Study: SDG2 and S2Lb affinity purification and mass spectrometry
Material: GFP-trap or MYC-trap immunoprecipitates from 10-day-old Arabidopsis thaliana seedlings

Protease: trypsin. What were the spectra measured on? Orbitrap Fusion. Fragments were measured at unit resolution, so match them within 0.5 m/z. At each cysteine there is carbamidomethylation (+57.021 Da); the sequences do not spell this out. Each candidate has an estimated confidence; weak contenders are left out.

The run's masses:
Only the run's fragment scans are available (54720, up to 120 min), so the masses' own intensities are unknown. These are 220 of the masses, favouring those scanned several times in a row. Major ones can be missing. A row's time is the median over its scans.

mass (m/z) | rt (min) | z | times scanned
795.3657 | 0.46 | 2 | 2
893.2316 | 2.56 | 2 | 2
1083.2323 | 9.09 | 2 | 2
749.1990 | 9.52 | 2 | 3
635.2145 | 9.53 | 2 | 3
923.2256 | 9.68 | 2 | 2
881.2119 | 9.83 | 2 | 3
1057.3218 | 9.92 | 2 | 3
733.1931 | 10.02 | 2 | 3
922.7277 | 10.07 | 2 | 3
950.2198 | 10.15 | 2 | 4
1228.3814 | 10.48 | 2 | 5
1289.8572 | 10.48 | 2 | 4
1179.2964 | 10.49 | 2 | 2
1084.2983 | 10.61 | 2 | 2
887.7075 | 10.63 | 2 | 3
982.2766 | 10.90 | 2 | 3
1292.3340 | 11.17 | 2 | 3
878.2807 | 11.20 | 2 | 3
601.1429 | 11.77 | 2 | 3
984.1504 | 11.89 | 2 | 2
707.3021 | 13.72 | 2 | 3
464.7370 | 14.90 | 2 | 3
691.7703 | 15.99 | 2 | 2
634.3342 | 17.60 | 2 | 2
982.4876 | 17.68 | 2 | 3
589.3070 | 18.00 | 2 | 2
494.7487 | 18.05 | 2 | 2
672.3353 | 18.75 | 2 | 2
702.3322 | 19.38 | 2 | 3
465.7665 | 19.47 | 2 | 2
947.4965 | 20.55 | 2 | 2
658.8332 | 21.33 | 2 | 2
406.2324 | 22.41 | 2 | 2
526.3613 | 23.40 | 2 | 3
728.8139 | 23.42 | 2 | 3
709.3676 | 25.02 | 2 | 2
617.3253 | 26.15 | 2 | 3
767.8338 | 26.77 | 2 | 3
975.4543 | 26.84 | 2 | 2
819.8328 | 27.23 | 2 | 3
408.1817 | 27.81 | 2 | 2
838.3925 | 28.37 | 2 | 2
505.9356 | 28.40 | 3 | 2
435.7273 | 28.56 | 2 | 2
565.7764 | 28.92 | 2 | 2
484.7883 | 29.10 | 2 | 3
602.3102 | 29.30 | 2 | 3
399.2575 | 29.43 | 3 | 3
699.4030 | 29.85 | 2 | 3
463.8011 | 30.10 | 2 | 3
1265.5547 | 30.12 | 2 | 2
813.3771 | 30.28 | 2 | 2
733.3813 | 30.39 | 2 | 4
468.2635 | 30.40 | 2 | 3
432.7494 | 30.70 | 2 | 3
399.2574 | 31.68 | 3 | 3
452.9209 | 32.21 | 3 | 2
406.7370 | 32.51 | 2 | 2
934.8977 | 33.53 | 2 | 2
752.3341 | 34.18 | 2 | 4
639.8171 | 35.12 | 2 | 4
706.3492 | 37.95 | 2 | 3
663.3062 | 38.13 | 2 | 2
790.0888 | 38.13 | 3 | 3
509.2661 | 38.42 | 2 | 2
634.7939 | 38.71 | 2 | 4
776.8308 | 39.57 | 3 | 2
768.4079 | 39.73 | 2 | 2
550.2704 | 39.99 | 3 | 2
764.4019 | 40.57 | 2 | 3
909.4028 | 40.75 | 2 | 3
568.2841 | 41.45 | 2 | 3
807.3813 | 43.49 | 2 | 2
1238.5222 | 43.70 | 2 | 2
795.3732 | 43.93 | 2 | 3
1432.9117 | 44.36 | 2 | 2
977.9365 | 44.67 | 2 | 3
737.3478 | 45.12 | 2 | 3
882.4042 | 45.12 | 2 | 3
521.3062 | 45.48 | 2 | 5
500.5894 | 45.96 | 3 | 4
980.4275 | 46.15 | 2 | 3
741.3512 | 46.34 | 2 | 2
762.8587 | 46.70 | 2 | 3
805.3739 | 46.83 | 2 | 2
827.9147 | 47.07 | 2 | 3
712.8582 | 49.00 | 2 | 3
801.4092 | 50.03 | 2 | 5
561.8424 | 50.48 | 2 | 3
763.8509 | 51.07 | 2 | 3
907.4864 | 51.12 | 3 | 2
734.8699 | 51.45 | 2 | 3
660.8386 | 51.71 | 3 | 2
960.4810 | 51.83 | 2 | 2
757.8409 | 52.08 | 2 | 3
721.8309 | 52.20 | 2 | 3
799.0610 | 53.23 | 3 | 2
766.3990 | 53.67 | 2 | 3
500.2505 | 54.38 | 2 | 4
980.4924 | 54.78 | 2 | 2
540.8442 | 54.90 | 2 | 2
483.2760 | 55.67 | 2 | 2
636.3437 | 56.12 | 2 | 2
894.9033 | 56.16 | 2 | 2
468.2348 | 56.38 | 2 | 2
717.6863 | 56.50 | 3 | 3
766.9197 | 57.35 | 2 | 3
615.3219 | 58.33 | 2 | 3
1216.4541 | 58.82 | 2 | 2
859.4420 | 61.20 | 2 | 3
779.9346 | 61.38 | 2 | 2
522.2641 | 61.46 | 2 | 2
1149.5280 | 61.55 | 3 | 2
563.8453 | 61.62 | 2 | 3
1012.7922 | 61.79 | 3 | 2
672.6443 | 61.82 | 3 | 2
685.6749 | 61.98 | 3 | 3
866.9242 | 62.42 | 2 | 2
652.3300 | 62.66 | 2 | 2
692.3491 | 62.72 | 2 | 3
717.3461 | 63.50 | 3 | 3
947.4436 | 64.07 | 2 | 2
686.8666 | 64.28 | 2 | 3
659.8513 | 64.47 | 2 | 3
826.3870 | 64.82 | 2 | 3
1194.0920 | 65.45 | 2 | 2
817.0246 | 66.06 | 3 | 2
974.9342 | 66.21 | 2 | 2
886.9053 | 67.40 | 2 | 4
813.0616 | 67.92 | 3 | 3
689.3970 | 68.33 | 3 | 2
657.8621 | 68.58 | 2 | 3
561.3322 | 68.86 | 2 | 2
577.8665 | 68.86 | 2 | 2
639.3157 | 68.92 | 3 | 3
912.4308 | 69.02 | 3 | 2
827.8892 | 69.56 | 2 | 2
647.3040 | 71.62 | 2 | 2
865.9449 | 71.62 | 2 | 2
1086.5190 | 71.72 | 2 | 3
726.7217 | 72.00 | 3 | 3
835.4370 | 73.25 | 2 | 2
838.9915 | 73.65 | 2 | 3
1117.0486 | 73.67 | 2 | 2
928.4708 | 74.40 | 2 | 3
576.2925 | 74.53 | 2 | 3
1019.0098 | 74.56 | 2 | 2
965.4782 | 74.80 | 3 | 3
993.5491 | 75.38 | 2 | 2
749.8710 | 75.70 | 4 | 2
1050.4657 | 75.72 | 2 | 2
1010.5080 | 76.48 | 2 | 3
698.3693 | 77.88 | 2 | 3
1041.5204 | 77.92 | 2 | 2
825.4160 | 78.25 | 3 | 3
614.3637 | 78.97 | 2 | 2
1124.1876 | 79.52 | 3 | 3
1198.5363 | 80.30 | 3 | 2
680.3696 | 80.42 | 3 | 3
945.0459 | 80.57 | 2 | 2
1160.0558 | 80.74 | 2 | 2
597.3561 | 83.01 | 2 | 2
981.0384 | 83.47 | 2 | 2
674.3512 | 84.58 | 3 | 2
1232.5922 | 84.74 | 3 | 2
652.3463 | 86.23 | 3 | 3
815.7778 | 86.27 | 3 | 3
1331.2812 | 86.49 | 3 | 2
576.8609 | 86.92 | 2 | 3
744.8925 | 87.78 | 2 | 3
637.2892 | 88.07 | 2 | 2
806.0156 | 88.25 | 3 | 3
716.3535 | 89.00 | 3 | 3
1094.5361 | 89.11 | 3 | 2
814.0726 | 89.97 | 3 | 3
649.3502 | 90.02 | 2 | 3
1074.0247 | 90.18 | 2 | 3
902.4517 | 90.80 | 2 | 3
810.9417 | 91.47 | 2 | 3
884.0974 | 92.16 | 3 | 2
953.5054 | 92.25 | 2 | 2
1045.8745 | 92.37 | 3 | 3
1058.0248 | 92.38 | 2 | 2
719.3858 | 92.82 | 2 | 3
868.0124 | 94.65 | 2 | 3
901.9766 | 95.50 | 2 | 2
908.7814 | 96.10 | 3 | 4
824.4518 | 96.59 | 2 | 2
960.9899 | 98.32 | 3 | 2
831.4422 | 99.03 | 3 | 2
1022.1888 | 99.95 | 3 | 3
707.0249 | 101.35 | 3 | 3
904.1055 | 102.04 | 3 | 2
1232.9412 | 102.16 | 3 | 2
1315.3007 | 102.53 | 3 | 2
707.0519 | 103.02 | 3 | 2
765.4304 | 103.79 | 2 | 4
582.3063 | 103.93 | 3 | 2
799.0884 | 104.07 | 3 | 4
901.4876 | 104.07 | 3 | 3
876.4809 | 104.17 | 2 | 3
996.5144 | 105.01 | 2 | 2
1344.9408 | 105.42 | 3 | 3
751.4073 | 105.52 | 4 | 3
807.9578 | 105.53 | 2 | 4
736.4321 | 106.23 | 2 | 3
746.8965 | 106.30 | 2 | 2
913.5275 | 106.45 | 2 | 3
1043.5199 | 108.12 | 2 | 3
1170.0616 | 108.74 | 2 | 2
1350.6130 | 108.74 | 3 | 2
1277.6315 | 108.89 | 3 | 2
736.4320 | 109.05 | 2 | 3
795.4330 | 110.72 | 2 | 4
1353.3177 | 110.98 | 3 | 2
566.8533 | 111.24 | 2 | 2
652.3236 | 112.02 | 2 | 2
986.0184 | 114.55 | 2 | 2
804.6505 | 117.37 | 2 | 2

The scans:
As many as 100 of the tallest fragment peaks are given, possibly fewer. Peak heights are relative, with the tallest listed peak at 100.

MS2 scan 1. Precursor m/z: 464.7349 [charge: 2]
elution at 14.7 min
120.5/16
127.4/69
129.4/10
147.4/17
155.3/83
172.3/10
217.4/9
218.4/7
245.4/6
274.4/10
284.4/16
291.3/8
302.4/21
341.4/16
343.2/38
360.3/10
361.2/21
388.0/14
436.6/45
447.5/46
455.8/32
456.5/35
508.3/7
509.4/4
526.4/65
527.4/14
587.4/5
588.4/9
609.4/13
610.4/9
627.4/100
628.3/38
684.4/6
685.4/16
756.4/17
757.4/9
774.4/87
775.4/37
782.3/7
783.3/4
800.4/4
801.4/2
Proposed peptide: GPFTGQGHK
Reliability: near certain
Fragment assignments: 120.5 Imm-F; 127.4 a2; 129.4 y1-H2O; 147.4 y1; 155.3 b2; 274.4 a3; 284.4 y2 or b3-H2O; 302.4 b3; 341.4 y3; 388.0 y7++; 436.6 y8++; 455.8 precursor-H2O++; 508.3 y5-H2O; 526.4 y5; 527.4 y5 isotope; 588.4 b6; 627.4 y6; 628.3 y6 isotope; 774.4 y7; 775.4 y7 isotope; 782.3 b8; 783.3 b8 isotope

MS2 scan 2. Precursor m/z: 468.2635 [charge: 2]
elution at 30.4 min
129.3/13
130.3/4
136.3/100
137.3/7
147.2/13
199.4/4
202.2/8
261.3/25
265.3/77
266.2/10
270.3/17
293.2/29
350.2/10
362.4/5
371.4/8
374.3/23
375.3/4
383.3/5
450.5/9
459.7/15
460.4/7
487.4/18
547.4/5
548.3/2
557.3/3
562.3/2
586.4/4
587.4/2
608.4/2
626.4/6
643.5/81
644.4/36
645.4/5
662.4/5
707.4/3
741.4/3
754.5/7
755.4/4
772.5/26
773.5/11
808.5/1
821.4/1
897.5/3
Proposed peptide: YEGVILNK
Reliability: near certain
Fragment assignments: 129.3 y1-H2O; 147.2 y1; 261.3 y2; 265.3 a2; 293.2 b2; 350.2 b3; 374.3 y3; 375.3 y3 isotope; 487.4 y4; 562.3 b5; 586.4 y5; 587.4 y5 isotope; 626.4 y6-NH3; 643.5 y6; 644.4 y6 isotope; 754.5 y7-H2O; 772.5 y7 or b7-NH3

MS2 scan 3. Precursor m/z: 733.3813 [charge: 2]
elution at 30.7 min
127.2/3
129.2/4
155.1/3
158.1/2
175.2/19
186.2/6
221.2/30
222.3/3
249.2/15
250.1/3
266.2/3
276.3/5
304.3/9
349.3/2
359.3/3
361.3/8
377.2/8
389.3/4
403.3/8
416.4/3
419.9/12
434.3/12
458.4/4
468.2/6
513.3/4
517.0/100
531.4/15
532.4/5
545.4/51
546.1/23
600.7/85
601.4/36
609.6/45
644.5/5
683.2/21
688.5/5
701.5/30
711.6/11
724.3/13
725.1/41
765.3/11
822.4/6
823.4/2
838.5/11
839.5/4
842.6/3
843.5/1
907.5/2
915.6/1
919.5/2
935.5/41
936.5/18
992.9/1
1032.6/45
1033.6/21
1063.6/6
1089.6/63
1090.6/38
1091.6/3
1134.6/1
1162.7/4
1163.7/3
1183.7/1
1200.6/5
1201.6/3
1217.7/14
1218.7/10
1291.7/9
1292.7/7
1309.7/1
Proposed peptide: TFQGPPHGIQVER
Reliability: near certain
Fragment assignments: 158.1 y1-NH3; 175.2 y1; 221.2 a2; 249.2 b2; 304.3 y2; 349.3 a3; 359.3 b3-H2O; 377.2 b3; 403.3 y3; 416.4 b4-H2O; 419.9 y7++; 434.3 b4; 517.0 y9++; 531.4 y4 or b5; 545.4 y10++; 609.6 y11++; 644.5 y5; 683.2 y12++; 701.5 y6; 724.3 precursor-H2O++; 765.3 b7; 822.4 b8; 823.4 b8 isotope; 838.5 y7; 839.5 y7 isotope; 907.5 a9; 935.5 y8; 936.5 y8 isotope; 1032.6 y9; 1033.6 y9 isotope; 1063.6 b10; 1089.6 y10; 1090.6 y10 isotope; 1162.7 b11; 1163.7 b11 isotope; 1200.6 y11-NH3; 1201.6 y11-NH3 isotope; 1217.7 y11; 1218.7 y11 isotope; 1291.7 b12; 1292.7 b12 isotope

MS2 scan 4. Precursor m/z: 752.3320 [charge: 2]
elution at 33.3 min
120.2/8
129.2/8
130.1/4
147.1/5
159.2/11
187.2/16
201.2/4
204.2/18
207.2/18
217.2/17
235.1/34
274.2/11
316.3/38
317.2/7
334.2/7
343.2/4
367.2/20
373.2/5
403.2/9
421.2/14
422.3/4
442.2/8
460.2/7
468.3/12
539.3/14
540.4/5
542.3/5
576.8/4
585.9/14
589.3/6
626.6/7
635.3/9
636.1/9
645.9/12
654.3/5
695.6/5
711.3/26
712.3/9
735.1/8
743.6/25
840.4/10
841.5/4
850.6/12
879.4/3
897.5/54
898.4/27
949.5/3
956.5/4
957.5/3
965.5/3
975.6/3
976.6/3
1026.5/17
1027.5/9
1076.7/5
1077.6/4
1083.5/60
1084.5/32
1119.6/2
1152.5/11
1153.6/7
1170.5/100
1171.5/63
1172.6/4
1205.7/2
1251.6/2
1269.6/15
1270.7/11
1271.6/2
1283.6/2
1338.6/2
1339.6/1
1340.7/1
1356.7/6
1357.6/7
Proposed peptide: FSVSGEGEGDATYGK
Reliability: near certain
Fragment assignments: 129.2 y1-H2O; 147.1 y1; 187.2 y2-NH3; 204.2 y2; 207.2 a2; 217.2 b2-H2O; 235.1 b2; 316.3 b3-H2O; 334.2 b3; 367.2 y3; 403.2 b4-H2O; 421.2 b4; 422.3 b4 isotope; 460.2 b5-H2O; 468.3 y4; 539.3 y5; 540.4 y5 isotope; 542.3 y11++; 576.8 y12-H2O++; 585.9 y12++; 589.3 b6-H2O; 635.3 y13++; 654.3 y6; 711.3 y7; 712.3 y7 isotope; 743.6 precursor-H2O++; 840.4 y8; 841.5 y8 isotope; 879.4 y9-H2O; 897.5 y9; 898.4 y9 isotope; 965.5 b10; 1026.5 y10; 1027.5 y10 isotope; 1083.5 y11; 1084.5 y11 isotope; 1119.6 b12-H2O; 1152.5 y12-H2O; 1170.5 y12; 1171.5 y12 isotope; 1251.6 y13-H2O; 1269.6 y13; 1270.7 y13 isotope; 1338.6 y14-H2O; 1356.7 y14; 1357.6 b14

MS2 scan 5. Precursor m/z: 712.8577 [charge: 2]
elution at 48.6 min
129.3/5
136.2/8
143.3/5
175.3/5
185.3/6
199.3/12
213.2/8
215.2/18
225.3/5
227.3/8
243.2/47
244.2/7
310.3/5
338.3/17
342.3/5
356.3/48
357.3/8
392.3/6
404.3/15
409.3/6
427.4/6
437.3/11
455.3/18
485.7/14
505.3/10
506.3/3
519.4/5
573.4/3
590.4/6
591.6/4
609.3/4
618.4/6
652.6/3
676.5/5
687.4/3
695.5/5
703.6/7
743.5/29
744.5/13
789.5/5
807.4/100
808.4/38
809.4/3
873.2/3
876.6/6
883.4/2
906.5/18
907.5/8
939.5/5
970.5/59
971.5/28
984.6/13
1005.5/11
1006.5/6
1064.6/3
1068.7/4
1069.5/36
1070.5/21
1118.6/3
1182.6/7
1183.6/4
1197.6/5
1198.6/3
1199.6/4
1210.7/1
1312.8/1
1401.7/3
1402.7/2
Proposed peptide: ELIVYPTGETM(ox)R
Reliability: near certain
Fragment assignments: 136.2 Imm-Y; 175.3 y1; 215.2 a2; 225.3 b2-H2O; 243.2 b2; 338.3 b3-H2O; 356.3 b3; 357.3 b3 isotope; 404.3 y7++; 427.4 a4; 437.3 b4-H2O; 455.3 b4; 485.7 y8++; 590.4 a5; 609.3 y5; 618.4 b5; 789.5 y7-H2O; 807.4 y7; 808.4 y7 isotope; 970.5 y8; 971.5 y8 isotope; 984.6 b9-H2O; 1069.5 y9; 1070.5 y9 isotope; 1182.6 y10; 1183.6 y10 isotope

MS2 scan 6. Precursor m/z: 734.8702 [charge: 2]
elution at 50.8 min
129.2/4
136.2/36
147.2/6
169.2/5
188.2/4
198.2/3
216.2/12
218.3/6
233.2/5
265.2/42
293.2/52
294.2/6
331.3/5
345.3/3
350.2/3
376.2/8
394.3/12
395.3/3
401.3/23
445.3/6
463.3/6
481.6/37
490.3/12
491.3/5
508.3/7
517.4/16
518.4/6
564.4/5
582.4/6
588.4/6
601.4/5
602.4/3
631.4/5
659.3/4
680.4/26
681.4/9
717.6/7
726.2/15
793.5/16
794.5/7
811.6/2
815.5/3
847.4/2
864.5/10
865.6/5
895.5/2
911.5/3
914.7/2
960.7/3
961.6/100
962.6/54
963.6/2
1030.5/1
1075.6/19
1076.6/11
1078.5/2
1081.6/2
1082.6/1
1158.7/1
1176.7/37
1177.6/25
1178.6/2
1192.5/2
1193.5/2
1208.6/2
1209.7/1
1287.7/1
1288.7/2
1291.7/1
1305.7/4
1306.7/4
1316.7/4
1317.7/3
Proposed peptide: YETNPALYGELAK
Reliability: near certain
Fragment assignments: 129.2 y1-H2O; 147.2 y1; 218.3 y2; 265.2 a2; 293.2 b2; 331.3 y3; 376.2 b3-H2O; 394.3 b3; 395.3 b3 isotope; 481.6 y9++; 490.3 b4-H2O; 508.3 b4; 517.4 y5; 518.4 y5 isotope; 588.4 b5-NH3; 659.3 b6-NH3; 680.4 y6; 681.4 y6 isotope; 726.2 precursor-H2O++; 793.5 y7; 794.5 y7 isotope; 864.5 y8; 865.6 y8 isotope; 961.6 y9; 962.6 y9 isotope; 1075.6 y10; 1076.6 y10 isotope; 1158.7 y11-H2O; 1176.7 y11; 1177.6 y11 isotope; 1287.7 y12-H2O; 1288.7 y12-NH3

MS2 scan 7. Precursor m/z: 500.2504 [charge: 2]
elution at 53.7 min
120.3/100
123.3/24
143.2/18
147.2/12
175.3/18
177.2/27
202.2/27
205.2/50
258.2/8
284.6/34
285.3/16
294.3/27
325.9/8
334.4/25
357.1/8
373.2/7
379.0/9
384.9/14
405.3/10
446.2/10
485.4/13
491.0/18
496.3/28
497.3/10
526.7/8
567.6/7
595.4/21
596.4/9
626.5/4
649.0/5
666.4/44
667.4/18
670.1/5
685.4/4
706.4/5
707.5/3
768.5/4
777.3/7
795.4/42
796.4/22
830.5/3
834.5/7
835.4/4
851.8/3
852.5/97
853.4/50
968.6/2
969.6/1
Proposed peptide: FGEAVW(ox)FK
Reliability: very likely
Fragment assignments: 147.2 y1; 177.2 a2; 205.2 b2; 294.3 y2; 405.3 b4; 496.3 y3; 497.3 y3 isotope; 595.4 y4; 596.4 y4 isotope; 666.4 y5; 667.4 y5 isotope; 706.4 b6; 777.3 y6-H2O; 795.4 y6; 796.4 y6 isotope; 834.5 y7-H2O; 852.5 y7

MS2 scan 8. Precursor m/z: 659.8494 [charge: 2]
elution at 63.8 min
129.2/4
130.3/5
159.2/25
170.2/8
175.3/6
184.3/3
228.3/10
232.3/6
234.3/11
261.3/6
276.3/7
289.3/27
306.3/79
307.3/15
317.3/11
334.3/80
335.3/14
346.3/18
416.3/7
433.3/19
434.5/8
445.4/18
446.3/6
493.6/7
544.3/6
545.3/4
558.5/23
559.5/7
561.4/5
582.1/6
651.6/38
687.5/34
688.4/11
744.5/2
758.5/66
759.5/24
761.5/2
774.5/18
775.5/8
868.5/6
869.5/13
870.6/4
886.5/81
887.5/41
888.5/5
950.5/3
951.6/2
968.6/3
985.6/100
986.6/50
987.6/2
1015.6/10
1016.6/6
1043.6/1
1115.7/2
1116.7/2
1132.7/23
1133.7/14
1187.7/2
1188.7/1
Proposed peptide: WFVQAELVNGR
Reliability: near certain
Fragment assignments: 175.3 y1; 232.3 y2; 306.3 a2; 334.3 b2; 346.3 y3; 416.3 b3-NH3; 433.3 b3; 445.4 y4; 446.3 y4 isotope; 493.6 y9++; 544.3 b4-NH3; 558.5 y5; 559.5 y5 isotope; 561.4 b4; 687.5 y6; 688.4 y6 isotope; 744.5 b6-NH3; 758.5 y7; 759.5 y7 isotope; 761.5 b6; 868.5 y8-H2O; 869.5 y8-NH3; 870.6 y8-NH3 isotope; 886.5 y8; 887.5 y8 isotope; 968.6 y9-NH3; 985.6 y9; 986.6 y9 isotope; 1115.7 y10-NH3; 1132.7 y10; 1133.7 y10 isotope

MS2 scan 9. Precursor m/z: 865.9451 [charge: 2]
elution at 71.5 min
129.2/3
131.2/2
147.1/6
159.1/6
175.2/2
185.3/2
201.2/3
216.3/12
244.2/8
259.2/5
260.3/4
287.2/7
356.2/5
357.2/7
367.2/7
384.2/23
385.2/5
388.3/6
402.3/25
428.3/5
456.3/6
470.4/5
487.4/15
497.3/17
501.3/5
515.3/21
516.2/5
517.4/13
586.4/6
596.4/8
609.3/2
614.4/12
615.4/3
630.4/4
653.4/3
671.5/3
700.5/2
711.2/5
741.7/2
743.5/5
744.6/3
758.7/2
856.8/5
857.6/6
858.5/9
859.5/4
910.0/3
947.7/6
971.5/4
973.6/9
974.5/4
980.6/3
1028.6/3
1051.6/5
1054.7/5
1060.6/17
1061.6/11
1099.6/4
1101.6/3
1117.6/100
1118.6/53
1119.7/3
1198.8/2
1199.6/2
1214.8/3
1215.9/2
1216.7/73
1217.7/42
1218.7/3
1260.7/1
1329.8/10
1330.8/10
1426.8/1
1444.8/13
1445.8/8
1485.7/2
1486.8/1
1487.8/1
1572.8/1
Proposed peptide: SAGADIVGSDDLIEQIK
Reliability: near certain
Fragment assignments: 129.2 y1-H2O; 131.2 a2; 147.1 y1; 159.1 b2; 216.3 b3; 259.2 a4; 260.3 y2; 287.2 b4; 384.2 b5-H2O; 385.2 b5-H2O isotope; 388.3 y3; 402.3 b5; 487.4 a6 or y8++; 497.3 b6-H2O; 515.3 b6; 516.2 b6 isotope; 517.4 y4; 586.4 a7; 596.4 b7-H2O; 614.4 b7; 615.4 b7 isotope; 630.4 y5; 653.4 b8-H2O; 671.5 b8; 743.5 y6; 744.6 y6 isotope; 858.5 y7; 859.5 y7 isotope; 973.6 y8; 974.5 y8 isotope; 1060.6 y9; 1061.6 y9 isotope; 1099.6 y10-H2O; 1101.6 b12; 1117.6 y10; 1118.6 y10 isotope; 1198.8 y11-H2O; 1214.8 b13; 1215.9 b13 isotope; 1216.7 y11; 1217.7 y11 isotope; 1329.8 y12; 1330.8 y12 isotope; 1426.8 y13-H2O; 1444.8 y13; 1445.8 y13 isotope; 1572.8 y15

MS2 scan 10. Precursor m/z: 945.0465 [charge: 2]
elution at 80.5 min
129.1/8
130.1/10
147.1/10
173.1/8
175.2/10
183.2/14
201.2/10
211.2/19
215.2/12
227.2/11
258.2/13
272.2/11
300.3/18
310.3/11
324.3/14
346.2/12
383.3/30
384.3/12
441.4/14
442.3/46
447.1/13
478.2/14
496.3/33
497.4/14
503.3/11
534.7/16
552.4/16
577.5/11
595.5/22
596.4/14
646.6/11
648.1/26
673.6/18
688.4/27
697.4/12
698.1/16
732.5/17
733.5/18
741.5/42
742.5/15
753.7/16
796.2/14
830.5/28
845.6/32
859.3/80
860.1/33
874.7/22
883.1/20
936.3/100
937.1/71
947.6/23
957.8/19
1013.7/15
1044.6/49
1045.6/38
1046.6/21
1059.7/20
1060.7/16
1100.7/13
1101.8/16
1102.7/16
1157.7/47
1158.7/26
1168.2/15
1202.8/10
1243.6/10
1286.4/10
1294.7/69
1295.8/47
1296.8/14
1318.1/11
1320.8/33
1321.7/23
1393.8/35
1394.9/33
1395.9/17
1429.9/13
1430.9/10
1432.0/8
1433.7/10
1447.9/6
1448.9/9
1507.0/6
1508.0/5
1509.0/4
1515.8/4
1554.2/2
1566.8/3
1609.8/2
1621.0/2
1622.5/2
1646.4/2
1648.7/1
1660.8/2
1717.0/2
Proposed peptide: ATPLIVHLVDTSSLPLGR
Reliability: near certain
Fragment assignments: 173.1 b2; 175.2 y1; 215.2 y2-NH3; 383.3 b4; 442.3 y4; 496.3 b5; 497.4 b5 isotope; 595.5 b6; 648.1 y12++; 697.4 y13++; 732.5 b7; 830.5 y8; 845.6 b8; 859.3 y16++; 936.3 precursor-H2O++; 1044.6 y10; 1045.6 y10 isotope; 1059.7 b10; 1060.7 b10 isotope; 1157.7 y11; 1158.7 y11 isotope; 1294.7 y12; 1295.8 y12 isotope; 1393.8 y13; 1394.9 y13 isotope; 1429.9 b14-H2O; 1430.9 b14-H2O isotope; 1447.9 b14; 1507.0 y14; 1508.0 y14 isotope; 1717.0 y16

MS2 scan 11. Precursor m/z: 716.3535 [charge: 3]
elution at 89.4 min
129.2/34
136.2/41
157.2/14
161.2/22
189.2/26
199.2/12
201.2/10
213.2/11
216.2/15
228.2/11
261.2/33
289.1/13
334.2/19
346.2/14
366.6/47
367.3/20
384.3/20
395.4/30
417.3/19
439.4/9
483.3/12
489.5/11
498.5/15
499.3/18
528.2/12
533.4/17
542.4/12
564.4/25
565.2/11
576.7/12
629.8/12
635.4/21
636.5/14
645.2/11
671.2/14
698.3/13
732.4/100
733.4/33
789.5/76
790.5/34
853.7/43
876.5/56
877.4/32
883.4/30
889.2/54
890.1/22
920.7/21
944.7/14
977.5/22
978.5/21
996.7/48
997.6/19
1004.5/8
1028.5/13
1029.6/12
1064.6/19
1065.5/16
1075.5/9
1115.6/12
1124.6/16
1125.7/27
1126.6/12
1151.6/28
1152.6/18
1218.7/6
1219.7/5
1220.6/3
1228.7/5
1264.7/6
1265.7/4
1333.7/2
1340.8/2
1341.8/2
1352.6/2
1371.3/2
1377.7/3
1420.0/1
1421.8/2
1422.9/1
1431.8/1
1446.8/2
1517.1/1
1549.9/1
Proposed peptide: TSYGFDVLLSSTSGPAFNAGR
Reliability: near certain
Fragment assignments: 136.2 Imm-Y; 157.2 y1-H2O; 161.2 a2; 189.2 b2; 334.2 b3-H2O; 366.6 y7++; 395.4 y8++; 417.3 y4; 489.5 y10++; 542.4 b10++; 564.4 y5; 565.2 y5 isotope; 635.4 y6; 671.2 b6 or b13-H2O++; 732.4 y7; 733.4 y7 isotope; 789.5 y8; 790.5 y8 isotope; 876.5 y9; 877.4 y9 isotope; 883.4 b8; 977.5 y10; 996.7 b9; 997.6 b9 isotope; 1064.6 y11; 1065.5 y11 isotope; 1151.6 y12; 1152.6 y12 isotope; 1264.7 y13; 1265.7 y13 isotope; 1377.7 y14

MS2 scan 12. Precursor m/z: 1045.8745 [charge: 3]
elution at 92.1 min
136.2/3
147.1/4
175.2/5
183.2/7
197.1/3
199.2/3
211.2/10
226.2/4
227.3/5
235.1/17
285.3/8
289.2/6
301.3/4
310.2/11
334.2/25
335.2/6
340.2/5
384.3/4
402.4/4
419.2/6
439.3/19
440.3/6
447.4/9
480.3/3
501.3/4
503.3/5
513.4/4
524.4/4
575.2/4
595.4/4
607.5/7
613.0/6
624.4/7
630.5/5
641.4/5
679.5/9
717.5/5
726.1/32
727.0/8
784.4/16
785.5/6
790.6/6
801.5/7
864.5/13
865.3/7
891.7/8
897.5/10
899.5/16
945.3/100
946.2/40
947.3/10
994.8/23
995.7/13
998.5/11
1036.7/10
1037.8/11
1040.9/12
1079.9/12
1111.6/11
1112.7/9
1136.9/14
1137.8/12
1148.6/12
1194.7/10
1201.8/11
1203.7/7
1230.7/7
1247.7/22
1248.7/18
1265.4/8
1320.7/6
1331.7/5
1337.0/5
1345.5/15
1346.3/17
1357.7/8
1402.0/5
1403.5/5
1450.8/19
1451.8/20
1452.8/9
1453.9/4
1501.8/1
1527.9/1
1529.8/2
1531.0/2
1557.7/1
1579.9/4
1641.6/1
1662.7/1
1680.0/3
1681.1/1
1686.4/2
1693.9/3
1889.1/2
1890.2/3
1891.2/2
Proposed peptide: YAVICQENGLVPIVEPEILVDGSHDIQK
Reliability: near certain
Fragment assignments: 147.1 y1; 235.1 b2; 334.2 b3; 447.4 b4; 503.3 y4; 607.5 b5; 613.0 y11++; 717.5 b6-H2O; 726.1 y13++; 784.4 y7; 785.5 y7 isotope; 790.6 y14++; 864.5 b7; 865.3 b7 isotope; 897.5 y24+++; 899.5 y8; 945.3 y17++; 994.8 y18++; 998.5 y9; 1079.9 y20++; 1111.6 y10; 1112.7 y10 isotope; 1136.9 y21++; 1148.6 b10; 1230.7 b11-NH3; 1247.7 b11; 1265.4 y23++; 1345.5 y24++; 1402.0 y25++; 1450.8 y13; 1579.9 y14; 1889.1 y17; 1890.2 y17 isotope

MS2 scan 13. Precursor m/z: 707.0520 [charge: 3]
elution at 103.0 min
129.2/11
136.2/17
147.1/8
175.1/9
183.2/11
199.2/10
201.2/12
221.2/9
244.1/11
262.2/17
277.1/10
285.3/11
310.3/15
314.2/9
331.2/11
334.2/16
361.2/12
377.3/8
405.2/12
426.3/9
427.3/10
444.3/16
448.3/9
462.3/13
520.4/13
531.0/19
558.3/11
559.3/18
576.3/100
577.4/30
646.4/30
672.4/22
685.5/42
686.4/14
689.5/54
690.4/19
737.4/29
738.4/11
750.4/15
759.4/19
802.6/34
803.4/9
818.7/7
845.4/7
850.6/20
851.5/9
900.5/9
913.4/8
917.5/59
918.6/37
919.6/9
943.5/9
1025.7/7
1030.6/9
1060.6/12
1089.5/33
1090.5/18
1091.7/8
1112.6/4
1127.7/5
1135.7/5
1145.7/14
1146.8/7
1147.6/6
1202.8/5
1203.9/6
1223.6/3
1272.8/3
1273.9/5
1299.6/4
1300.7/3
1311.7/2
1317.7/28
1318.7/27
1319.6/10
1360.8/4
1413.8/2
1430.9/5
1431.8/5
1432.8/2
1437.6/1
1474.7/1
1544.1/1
Proposed peptide: YGLAAGILSQDIDLINTVSR
Reliability: near certain
Fragment assignments: 136.2 Imm-Y; 175.1 y1; 221.2 b2; 244.1 y2-H2O; 262.2 y2; 334.2 b3; 361.2 y3; 377.3 a4; 405.2 b4; 444.3 y4-H2O; 448.3 a5; 462.3 y4; 558.3 y5-H2O; 559.3 y5-NH3; 576.3 y5; 577.4 y5 isotope; 646.4 b7; 689.5 y6; 690.4 y6 isotope; 737.4 y13++; 759.4 b8; 802.6 y7; 803.4 y7 isotope; 900.5 y8-NH3; 917.5 y8; 918.6 y8 isotope; 1030.6 y9; 1089.5 b11; 1090.5 b11 isotope; 1127.7 y10-H2O; 1145.7 y10; 1146.8 y10 isotope; 1202.8 b12; 1273.9 y11; 1299.6 b13-H2O; 1317.7 b13; 1318.7 b13 isotope; 1360.8 y12; 1413.8 b14-NH3; 1430.9 b14; 1431.8 b14 isotope

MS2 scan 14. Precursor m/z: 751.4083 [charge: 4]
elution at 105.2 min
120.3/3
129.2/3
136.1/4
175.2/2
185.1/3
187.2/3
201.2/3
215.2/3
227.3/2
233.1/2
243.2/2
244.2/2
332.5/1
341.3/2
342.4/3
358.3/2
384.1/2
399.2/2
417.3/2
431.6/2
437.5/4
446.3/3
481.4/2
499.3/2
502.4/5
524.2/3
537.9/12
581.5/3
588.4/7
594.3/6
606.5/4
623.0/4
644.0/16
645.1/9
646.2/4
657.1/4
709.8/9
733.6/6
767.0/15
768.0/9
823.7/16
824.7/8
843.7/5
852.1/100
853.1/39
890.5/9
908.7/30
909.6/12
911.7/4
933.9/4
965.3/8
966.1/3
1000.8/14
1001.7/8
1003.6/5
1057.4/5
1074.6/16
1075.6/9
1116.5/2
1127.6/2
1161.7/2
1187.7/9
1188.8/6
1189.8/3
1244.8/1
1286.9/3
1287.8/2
Proposed peptide: YKELQDIIAILGLDELSEEDRLTVAR
Reliability: near certain
Fragment assignments: 175.2 y1; 446.3 y4; 502.4 b8++; 537.9 b9++; 588.4 y10++; 644.0 y17+++; 709.8 y12++; 767.0 y13++; 823.7 y14++; 852.1 y15++; 890.5 b7; 908.7 y16++; 965.3 y17++; 1000.8 y18++; 1003.6 b8; 1074.6 b9; 1075.6 b9 isotope; 1187.7 b10; 1188.8 b10 isotope

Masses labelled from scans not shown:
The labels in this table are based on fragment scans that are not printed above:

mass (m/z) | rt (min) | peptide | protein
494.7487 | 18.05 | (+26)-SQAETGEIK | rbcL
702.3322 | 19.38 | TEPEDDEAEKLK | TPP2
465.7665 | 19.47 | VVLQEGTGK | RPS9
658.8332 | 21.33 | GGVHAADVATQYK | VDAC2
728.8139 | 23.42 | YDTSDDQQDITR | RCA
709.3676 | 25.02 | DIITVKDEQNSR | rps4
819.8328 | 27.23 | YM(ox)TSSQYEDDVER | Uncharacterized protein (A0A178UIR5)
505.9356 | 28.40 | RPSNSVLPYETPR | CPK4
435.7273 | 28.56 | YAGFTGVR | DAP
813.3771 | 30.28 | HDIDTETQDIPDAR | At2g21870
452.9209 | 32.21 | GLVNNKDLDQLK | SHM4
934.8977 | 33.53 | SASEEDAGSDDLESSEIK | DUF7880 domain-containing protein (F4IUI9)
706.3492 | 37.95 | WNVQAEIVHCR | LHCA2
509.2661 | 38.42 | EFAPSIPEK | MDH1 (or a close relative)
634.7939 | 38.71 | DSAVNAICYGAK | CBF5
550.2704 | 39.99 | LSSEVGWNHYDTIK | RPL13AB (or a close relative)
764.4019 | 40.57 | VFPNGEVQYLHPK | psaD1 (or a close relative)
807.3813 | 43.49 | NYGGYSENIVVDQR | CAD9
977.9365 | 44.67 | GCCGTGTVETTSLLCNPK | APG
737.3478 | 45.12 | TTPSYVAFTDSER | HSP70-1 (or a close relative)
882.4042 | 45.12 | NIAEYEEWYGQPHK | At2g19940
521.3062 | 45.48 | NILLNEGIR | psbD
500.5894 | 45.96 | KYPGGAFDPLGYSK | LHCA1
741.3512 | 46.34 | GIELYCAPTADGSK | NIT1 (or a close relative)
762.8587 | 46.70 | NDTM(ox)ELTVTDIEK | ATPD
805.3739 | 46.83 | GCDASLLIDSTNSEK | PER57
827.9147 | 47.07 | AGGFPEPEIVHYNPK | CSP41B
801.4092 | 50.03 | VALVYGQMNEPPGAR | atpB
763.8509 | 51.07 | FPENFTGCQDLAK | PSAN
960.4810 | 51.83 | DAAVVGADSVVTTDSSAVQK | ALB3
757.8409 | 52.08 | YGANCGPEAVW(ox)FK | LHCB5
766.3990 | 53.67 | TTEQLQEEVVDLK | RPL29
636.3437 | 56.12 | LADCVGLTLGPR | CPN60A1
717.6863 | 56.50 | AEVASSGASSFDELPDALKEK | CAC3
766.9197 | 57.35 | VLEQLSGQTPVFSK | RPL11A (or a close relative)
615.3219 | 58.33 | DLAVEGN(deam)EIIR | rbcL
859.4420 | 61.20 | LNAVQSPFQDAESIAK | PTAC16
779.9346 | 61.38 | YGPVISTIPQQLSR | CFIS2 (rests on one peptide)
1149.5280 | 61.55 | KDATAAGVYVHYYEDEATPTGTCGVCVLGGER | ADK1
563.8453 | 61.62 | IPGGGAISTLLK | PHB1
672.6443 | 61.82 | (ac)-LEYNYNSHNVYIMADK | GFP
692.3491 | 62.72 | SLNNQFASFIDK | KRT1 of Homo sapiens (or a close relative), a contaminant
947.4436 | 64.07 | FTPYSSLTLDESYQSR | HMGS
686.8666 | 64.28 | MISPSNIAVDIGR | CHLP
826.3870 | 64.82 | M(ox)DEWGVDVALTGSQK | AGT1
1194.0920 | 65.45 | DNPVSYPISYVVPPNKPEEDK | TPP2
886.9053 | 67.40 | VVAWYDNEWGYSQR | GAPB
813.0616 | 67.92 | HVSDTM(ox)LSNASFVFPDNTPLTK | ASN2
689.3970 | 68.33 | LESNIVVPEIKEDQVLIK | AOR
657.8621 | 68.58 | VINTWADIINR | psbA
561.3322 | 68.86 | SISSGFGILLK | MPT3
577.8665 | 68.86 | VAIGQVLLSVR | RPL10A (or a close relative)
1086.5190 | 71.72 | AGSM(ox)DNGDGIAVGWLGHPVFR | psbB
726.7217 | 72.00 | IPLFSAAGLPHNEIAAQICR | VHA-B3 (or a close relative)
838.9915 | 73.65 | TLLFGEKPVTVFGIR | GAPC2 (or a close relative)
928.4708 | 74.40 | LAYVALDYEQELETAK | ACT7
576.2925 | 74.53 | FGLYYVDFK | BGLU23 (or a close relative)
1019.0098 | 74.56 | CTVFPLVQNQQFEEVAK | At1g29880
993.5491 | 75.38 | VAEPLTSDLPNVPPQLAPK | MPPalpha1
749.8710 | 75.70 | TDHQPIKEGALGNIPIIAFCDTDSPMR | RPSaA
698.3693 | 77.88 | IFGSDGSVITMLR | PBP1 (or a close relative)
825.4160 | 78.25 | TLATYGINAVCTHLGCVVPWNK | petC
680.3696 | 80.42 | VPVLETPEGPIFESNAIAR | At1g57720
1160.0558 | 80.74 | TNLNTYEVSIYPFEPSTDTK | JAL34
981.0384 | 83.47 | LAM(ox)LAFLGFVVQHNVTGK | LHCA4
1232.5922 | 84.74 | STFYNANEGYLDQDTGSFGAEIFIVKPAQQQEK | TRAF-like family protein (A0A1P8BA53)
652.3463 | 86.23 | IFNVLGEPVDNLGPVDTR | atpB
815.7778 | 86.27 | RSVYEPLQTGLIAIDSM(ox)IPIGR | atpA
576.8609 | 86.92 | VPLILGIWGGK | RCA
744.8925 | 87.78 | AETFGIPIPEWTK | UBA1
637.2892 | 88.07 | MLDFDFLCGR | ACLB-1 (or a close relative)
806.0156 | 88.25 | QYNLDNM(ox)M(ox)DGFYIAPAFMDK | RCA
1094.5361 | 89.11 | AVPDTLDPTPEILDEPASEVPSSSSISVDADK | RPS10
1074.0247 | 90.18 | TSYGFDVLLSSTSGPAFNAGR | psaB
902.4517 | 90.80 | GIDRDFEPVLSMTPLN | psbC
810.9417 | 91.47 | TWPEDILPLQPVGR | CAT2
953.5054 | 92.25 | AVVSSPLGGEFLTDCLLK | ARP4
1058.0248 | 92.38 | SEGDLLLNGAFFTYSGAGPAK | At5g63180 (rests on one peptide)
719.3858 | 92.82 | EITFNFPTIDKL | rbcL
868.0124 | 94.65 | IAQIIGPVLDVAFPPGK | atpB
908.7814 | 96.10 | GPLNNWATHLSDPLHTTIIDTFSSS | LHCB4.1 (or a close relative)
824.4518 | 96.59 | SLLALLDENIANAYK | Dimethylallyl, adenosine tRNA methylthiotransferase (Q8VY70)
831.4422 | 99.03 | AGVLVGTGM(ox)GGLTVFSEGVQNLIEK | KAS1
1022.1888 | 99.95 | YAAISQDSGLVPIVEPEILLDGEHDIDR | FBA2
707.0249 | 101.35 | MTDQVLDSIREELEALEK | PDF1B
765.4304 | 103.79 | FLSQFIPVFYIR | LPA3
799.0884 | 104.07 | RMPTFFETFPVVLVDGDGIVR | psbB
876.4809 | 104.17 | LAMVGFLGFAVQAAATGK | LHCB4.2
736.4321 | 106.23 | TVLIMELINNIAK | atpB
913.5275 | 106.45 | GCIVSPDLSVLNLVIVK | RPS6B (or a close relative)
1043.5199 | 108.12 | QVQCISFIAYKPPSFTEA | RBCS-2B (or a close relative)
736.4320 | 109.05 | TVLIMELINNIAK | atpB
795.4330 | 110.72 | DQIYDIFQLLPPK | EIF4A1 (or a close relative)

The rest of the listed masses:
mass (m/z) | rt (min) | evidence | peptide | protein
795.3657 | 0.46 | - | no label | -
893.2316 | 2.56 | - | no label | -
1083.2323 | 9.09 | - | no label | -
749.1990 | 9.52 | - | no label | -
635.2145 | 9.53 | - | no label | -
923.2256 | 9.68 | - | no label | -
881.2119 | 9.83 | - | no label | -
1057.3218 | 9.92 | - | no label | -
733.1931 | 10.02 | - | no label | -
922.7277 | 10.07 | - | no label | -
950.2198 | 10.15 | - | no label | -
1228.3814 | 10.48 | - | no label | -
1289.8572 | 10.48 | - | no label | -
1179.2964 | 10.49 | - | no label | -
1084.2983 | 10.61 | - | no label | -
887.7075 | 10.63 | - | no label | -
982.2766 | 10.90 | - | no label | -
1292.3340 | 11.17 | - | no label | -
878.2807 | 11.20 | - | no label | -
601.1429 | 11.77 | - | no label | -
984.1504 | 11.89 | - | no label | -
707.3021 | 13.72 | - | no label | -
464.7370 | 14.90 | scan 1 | GPFTGQGHK | psaA
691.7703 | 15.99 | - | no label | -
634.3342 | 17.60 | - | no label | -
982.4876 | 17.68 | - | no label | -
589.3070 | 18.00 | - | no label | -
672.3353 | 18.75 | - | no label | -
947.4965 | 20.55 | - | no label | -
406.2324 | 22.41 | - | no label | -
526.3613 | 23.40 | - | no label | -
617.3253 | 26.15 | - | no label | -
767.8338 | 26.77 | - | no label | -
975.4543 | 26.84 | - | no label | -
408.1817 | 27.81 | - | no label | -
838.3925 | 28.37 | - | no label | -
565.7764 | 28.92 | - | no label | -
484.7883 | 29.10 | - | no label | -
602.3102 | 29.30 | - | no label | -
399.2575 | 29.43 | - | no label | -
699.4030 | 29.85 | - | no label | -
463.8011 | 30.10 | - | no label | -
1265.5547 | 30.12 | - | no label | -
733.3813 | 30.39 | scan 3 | TFQGPPHGIQVER | rbcL
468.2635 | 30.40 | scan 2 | YEGVILNK | RPL11A (or a close relative)
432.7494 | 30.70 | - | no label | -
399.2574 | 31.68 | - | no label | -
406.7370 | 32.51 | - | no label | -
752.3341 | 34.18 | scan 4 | FSVSGEGEGDATYGK | GFP
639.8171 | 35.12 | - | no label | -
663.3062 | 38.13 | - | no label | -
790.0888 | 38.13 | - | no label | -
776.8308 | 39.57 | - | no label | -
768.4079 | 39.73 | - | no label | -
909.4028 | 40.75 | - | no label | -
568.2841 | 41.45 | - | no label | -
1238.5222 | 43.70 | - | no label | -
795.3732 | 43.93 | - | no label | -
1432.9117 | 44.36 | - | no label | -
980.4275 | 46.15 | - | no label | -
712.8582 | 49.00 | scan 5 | ELIVYPTGETM(ox)R | ESM1
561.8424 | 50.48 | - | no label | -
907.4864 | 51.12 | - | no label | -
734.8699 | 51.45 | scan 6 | YETNPALYGELAK | BCA1 (or a close relative)
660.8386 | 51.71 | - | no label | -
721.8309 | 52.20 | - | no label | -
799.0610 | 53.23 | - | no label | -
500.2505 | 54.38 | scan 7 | FGEAVW(ox)FK | LHCB1.1 (or a close relative)
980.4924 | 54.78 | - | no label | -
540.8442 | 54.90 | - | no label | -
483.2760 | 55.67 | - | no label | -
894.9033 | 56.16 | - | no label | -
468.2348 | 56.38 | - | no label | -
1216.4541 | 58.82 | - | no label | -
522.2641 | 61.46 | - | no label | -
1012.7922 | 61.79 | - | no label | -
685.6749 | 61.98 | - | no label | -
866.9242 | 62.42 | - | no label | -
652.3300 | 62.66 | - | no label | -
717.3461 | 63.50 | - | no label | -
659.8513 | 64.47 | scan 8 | WFVQAELVNGR | LHCA4
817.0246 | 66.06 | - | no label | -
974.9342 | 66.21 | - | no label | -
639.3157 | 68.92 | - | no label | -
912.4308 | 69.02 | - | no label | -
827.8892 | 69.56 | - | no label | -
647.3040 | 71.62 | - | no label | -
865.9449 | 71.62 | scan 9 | SAGADIVGSDDLIEQIK | RPL1
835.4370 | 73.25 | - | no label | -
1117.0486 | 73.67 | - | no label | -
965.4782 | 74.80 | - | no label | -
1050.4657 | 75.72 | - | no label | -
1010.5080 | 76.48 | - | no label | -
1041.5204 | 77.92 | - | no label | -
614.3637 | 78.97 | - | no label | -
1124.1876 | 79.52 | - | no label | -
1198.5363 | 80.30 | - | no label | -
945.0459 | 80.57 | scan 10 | ATPLIVHLVDTSSLPLGR | HOL1
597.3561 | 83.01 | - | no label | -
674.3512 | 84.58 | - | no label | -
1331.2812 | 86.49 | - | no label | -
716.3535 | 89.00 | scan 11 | TSYGFDVLLSSTSGPAFNAGR | psaB
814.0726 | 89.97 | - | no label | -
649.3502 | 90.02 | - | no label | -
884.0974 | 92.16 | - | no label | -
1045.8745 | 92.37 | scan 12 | YAVICQENGLVPIVEPEILVDGSHDIQK | FBA8 (or a close relative)
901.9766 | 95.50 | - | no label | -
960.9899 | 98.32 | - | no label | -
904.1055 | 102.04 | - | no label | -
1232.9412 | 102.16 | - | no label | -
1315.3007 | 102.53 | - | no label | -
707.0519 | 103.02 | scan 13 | YGLAAGILSQDIDLINTVSR | ALDH2C4
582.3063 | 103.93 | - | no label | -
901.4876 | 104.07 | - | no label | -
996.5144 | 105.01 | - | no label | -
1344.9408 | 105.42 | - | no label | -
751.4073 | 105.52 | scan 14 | YKELQDIIAILGLDELSEEDRLTVAR | atpB
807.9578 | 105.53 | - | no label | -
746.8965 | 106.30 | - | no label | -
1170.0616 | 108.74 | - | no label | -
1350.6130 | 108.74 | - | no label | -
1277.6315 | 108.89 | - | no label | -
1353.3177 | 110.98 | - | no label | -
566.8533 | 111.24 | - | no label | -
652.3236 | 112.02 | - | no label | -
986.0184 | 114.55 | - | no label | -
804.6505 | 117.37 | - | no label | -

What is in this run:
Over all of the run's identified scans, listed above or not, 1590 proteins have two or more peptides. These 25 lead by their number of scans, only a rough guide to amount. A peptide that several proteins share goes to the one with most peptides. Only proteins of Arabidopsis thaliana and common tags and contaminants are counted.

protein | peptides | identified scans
Ribulose bisphosphate carboxylase large chain (rbcL, O03042) | 74 | 465
Ribulose bisphosphate carboxylase/oxygenase activase, chloroplastic (RCA, P10896) | 43 | 167
ATP synthase subunit beta, chloroplastic (atpB, P19366) | 42 | 161
Keratin, type II cytoskeletal 1 (KRT1, P04264, Homo sapiens), a common contaminant | 54 | 110
Beta-glucosidase 23 (BGLU23, Q9SR37) | 38 | 103
Photosystem II CP47 reaction center protein (psbB, P56777) | 26 | 97
Tripeptidyl-peptidase 2 (TPP2, F4JVN6) | 69 | 93
Chlorophyll a-b binding protein CP26, chloroplastic (LHCB5, Q9XF89) | 25 | 87
Beta carbonic anhydrase 1, chloroplastic (BCA1, P27140) | 27 | 83
Chlorophyll a-b binding protein 2, chloroplastic (LHCB1.1, P0CJ48) (or a close relative) | 28 | 82
Photosystem II CP43 reaction center protein (psbC, P56778) | 22 | 82
Keratin, type I cytoskeletal 9 (KRT9, P35527, Homo sapiens), a common contaminant | 33 | 73
Ribulose bisphosphate carboxylase small subunit 2B, chloroplastic (RBCS-2B, P10797) (or a close relative) | 25 | 73
Glyceraldehyde-3-phosphate dehydrogenase GAPA1, chloroplastic (GAPA1, P25856) | 28 | 71
Tubulin beta-6 chain (TUBB6, P29514) | 28 | 68
Keratin, type II cytoskeletal 2 epidermal (KRT2, P35908, Homo sapiens), a common contaminant | 43 | 67
ATP synthase subunit alpha, chloroplastic (atpA, P56757) | 22 | 67
(S)-2-hydroxy-acid oxidase (AT9943_LOCUS11023, A0A7G2EKV9) | 34 | 66
Ferredoxin-dependent glutamate synthase 1, chloroplastic/mitochondrial (GLU1, Q9ZNZ7) | 48 | 64
Keratin, type I cytoskeletal 10 (KRT10, P13645, Homo sapiens), a common contaminant | 31 | 63
Glyceraldehyde-3-phosphate dehydrogenase GAPC2, cytosolic (GAPC2, Q9FX54) | 23 | 61
PYK10-binding protein 1 (PBP1, O04314) | 18 | 61
Fructose-bisphosphate aldolase 2, chloroplastic (FBA2, Q944G9) | 22 | 60
Phosphoglycerate kinase 1, chloroplastic (PGK1, Q9LD57) | 28 | 59
Catalase-2 (CAT2, P25819) | 26 | 58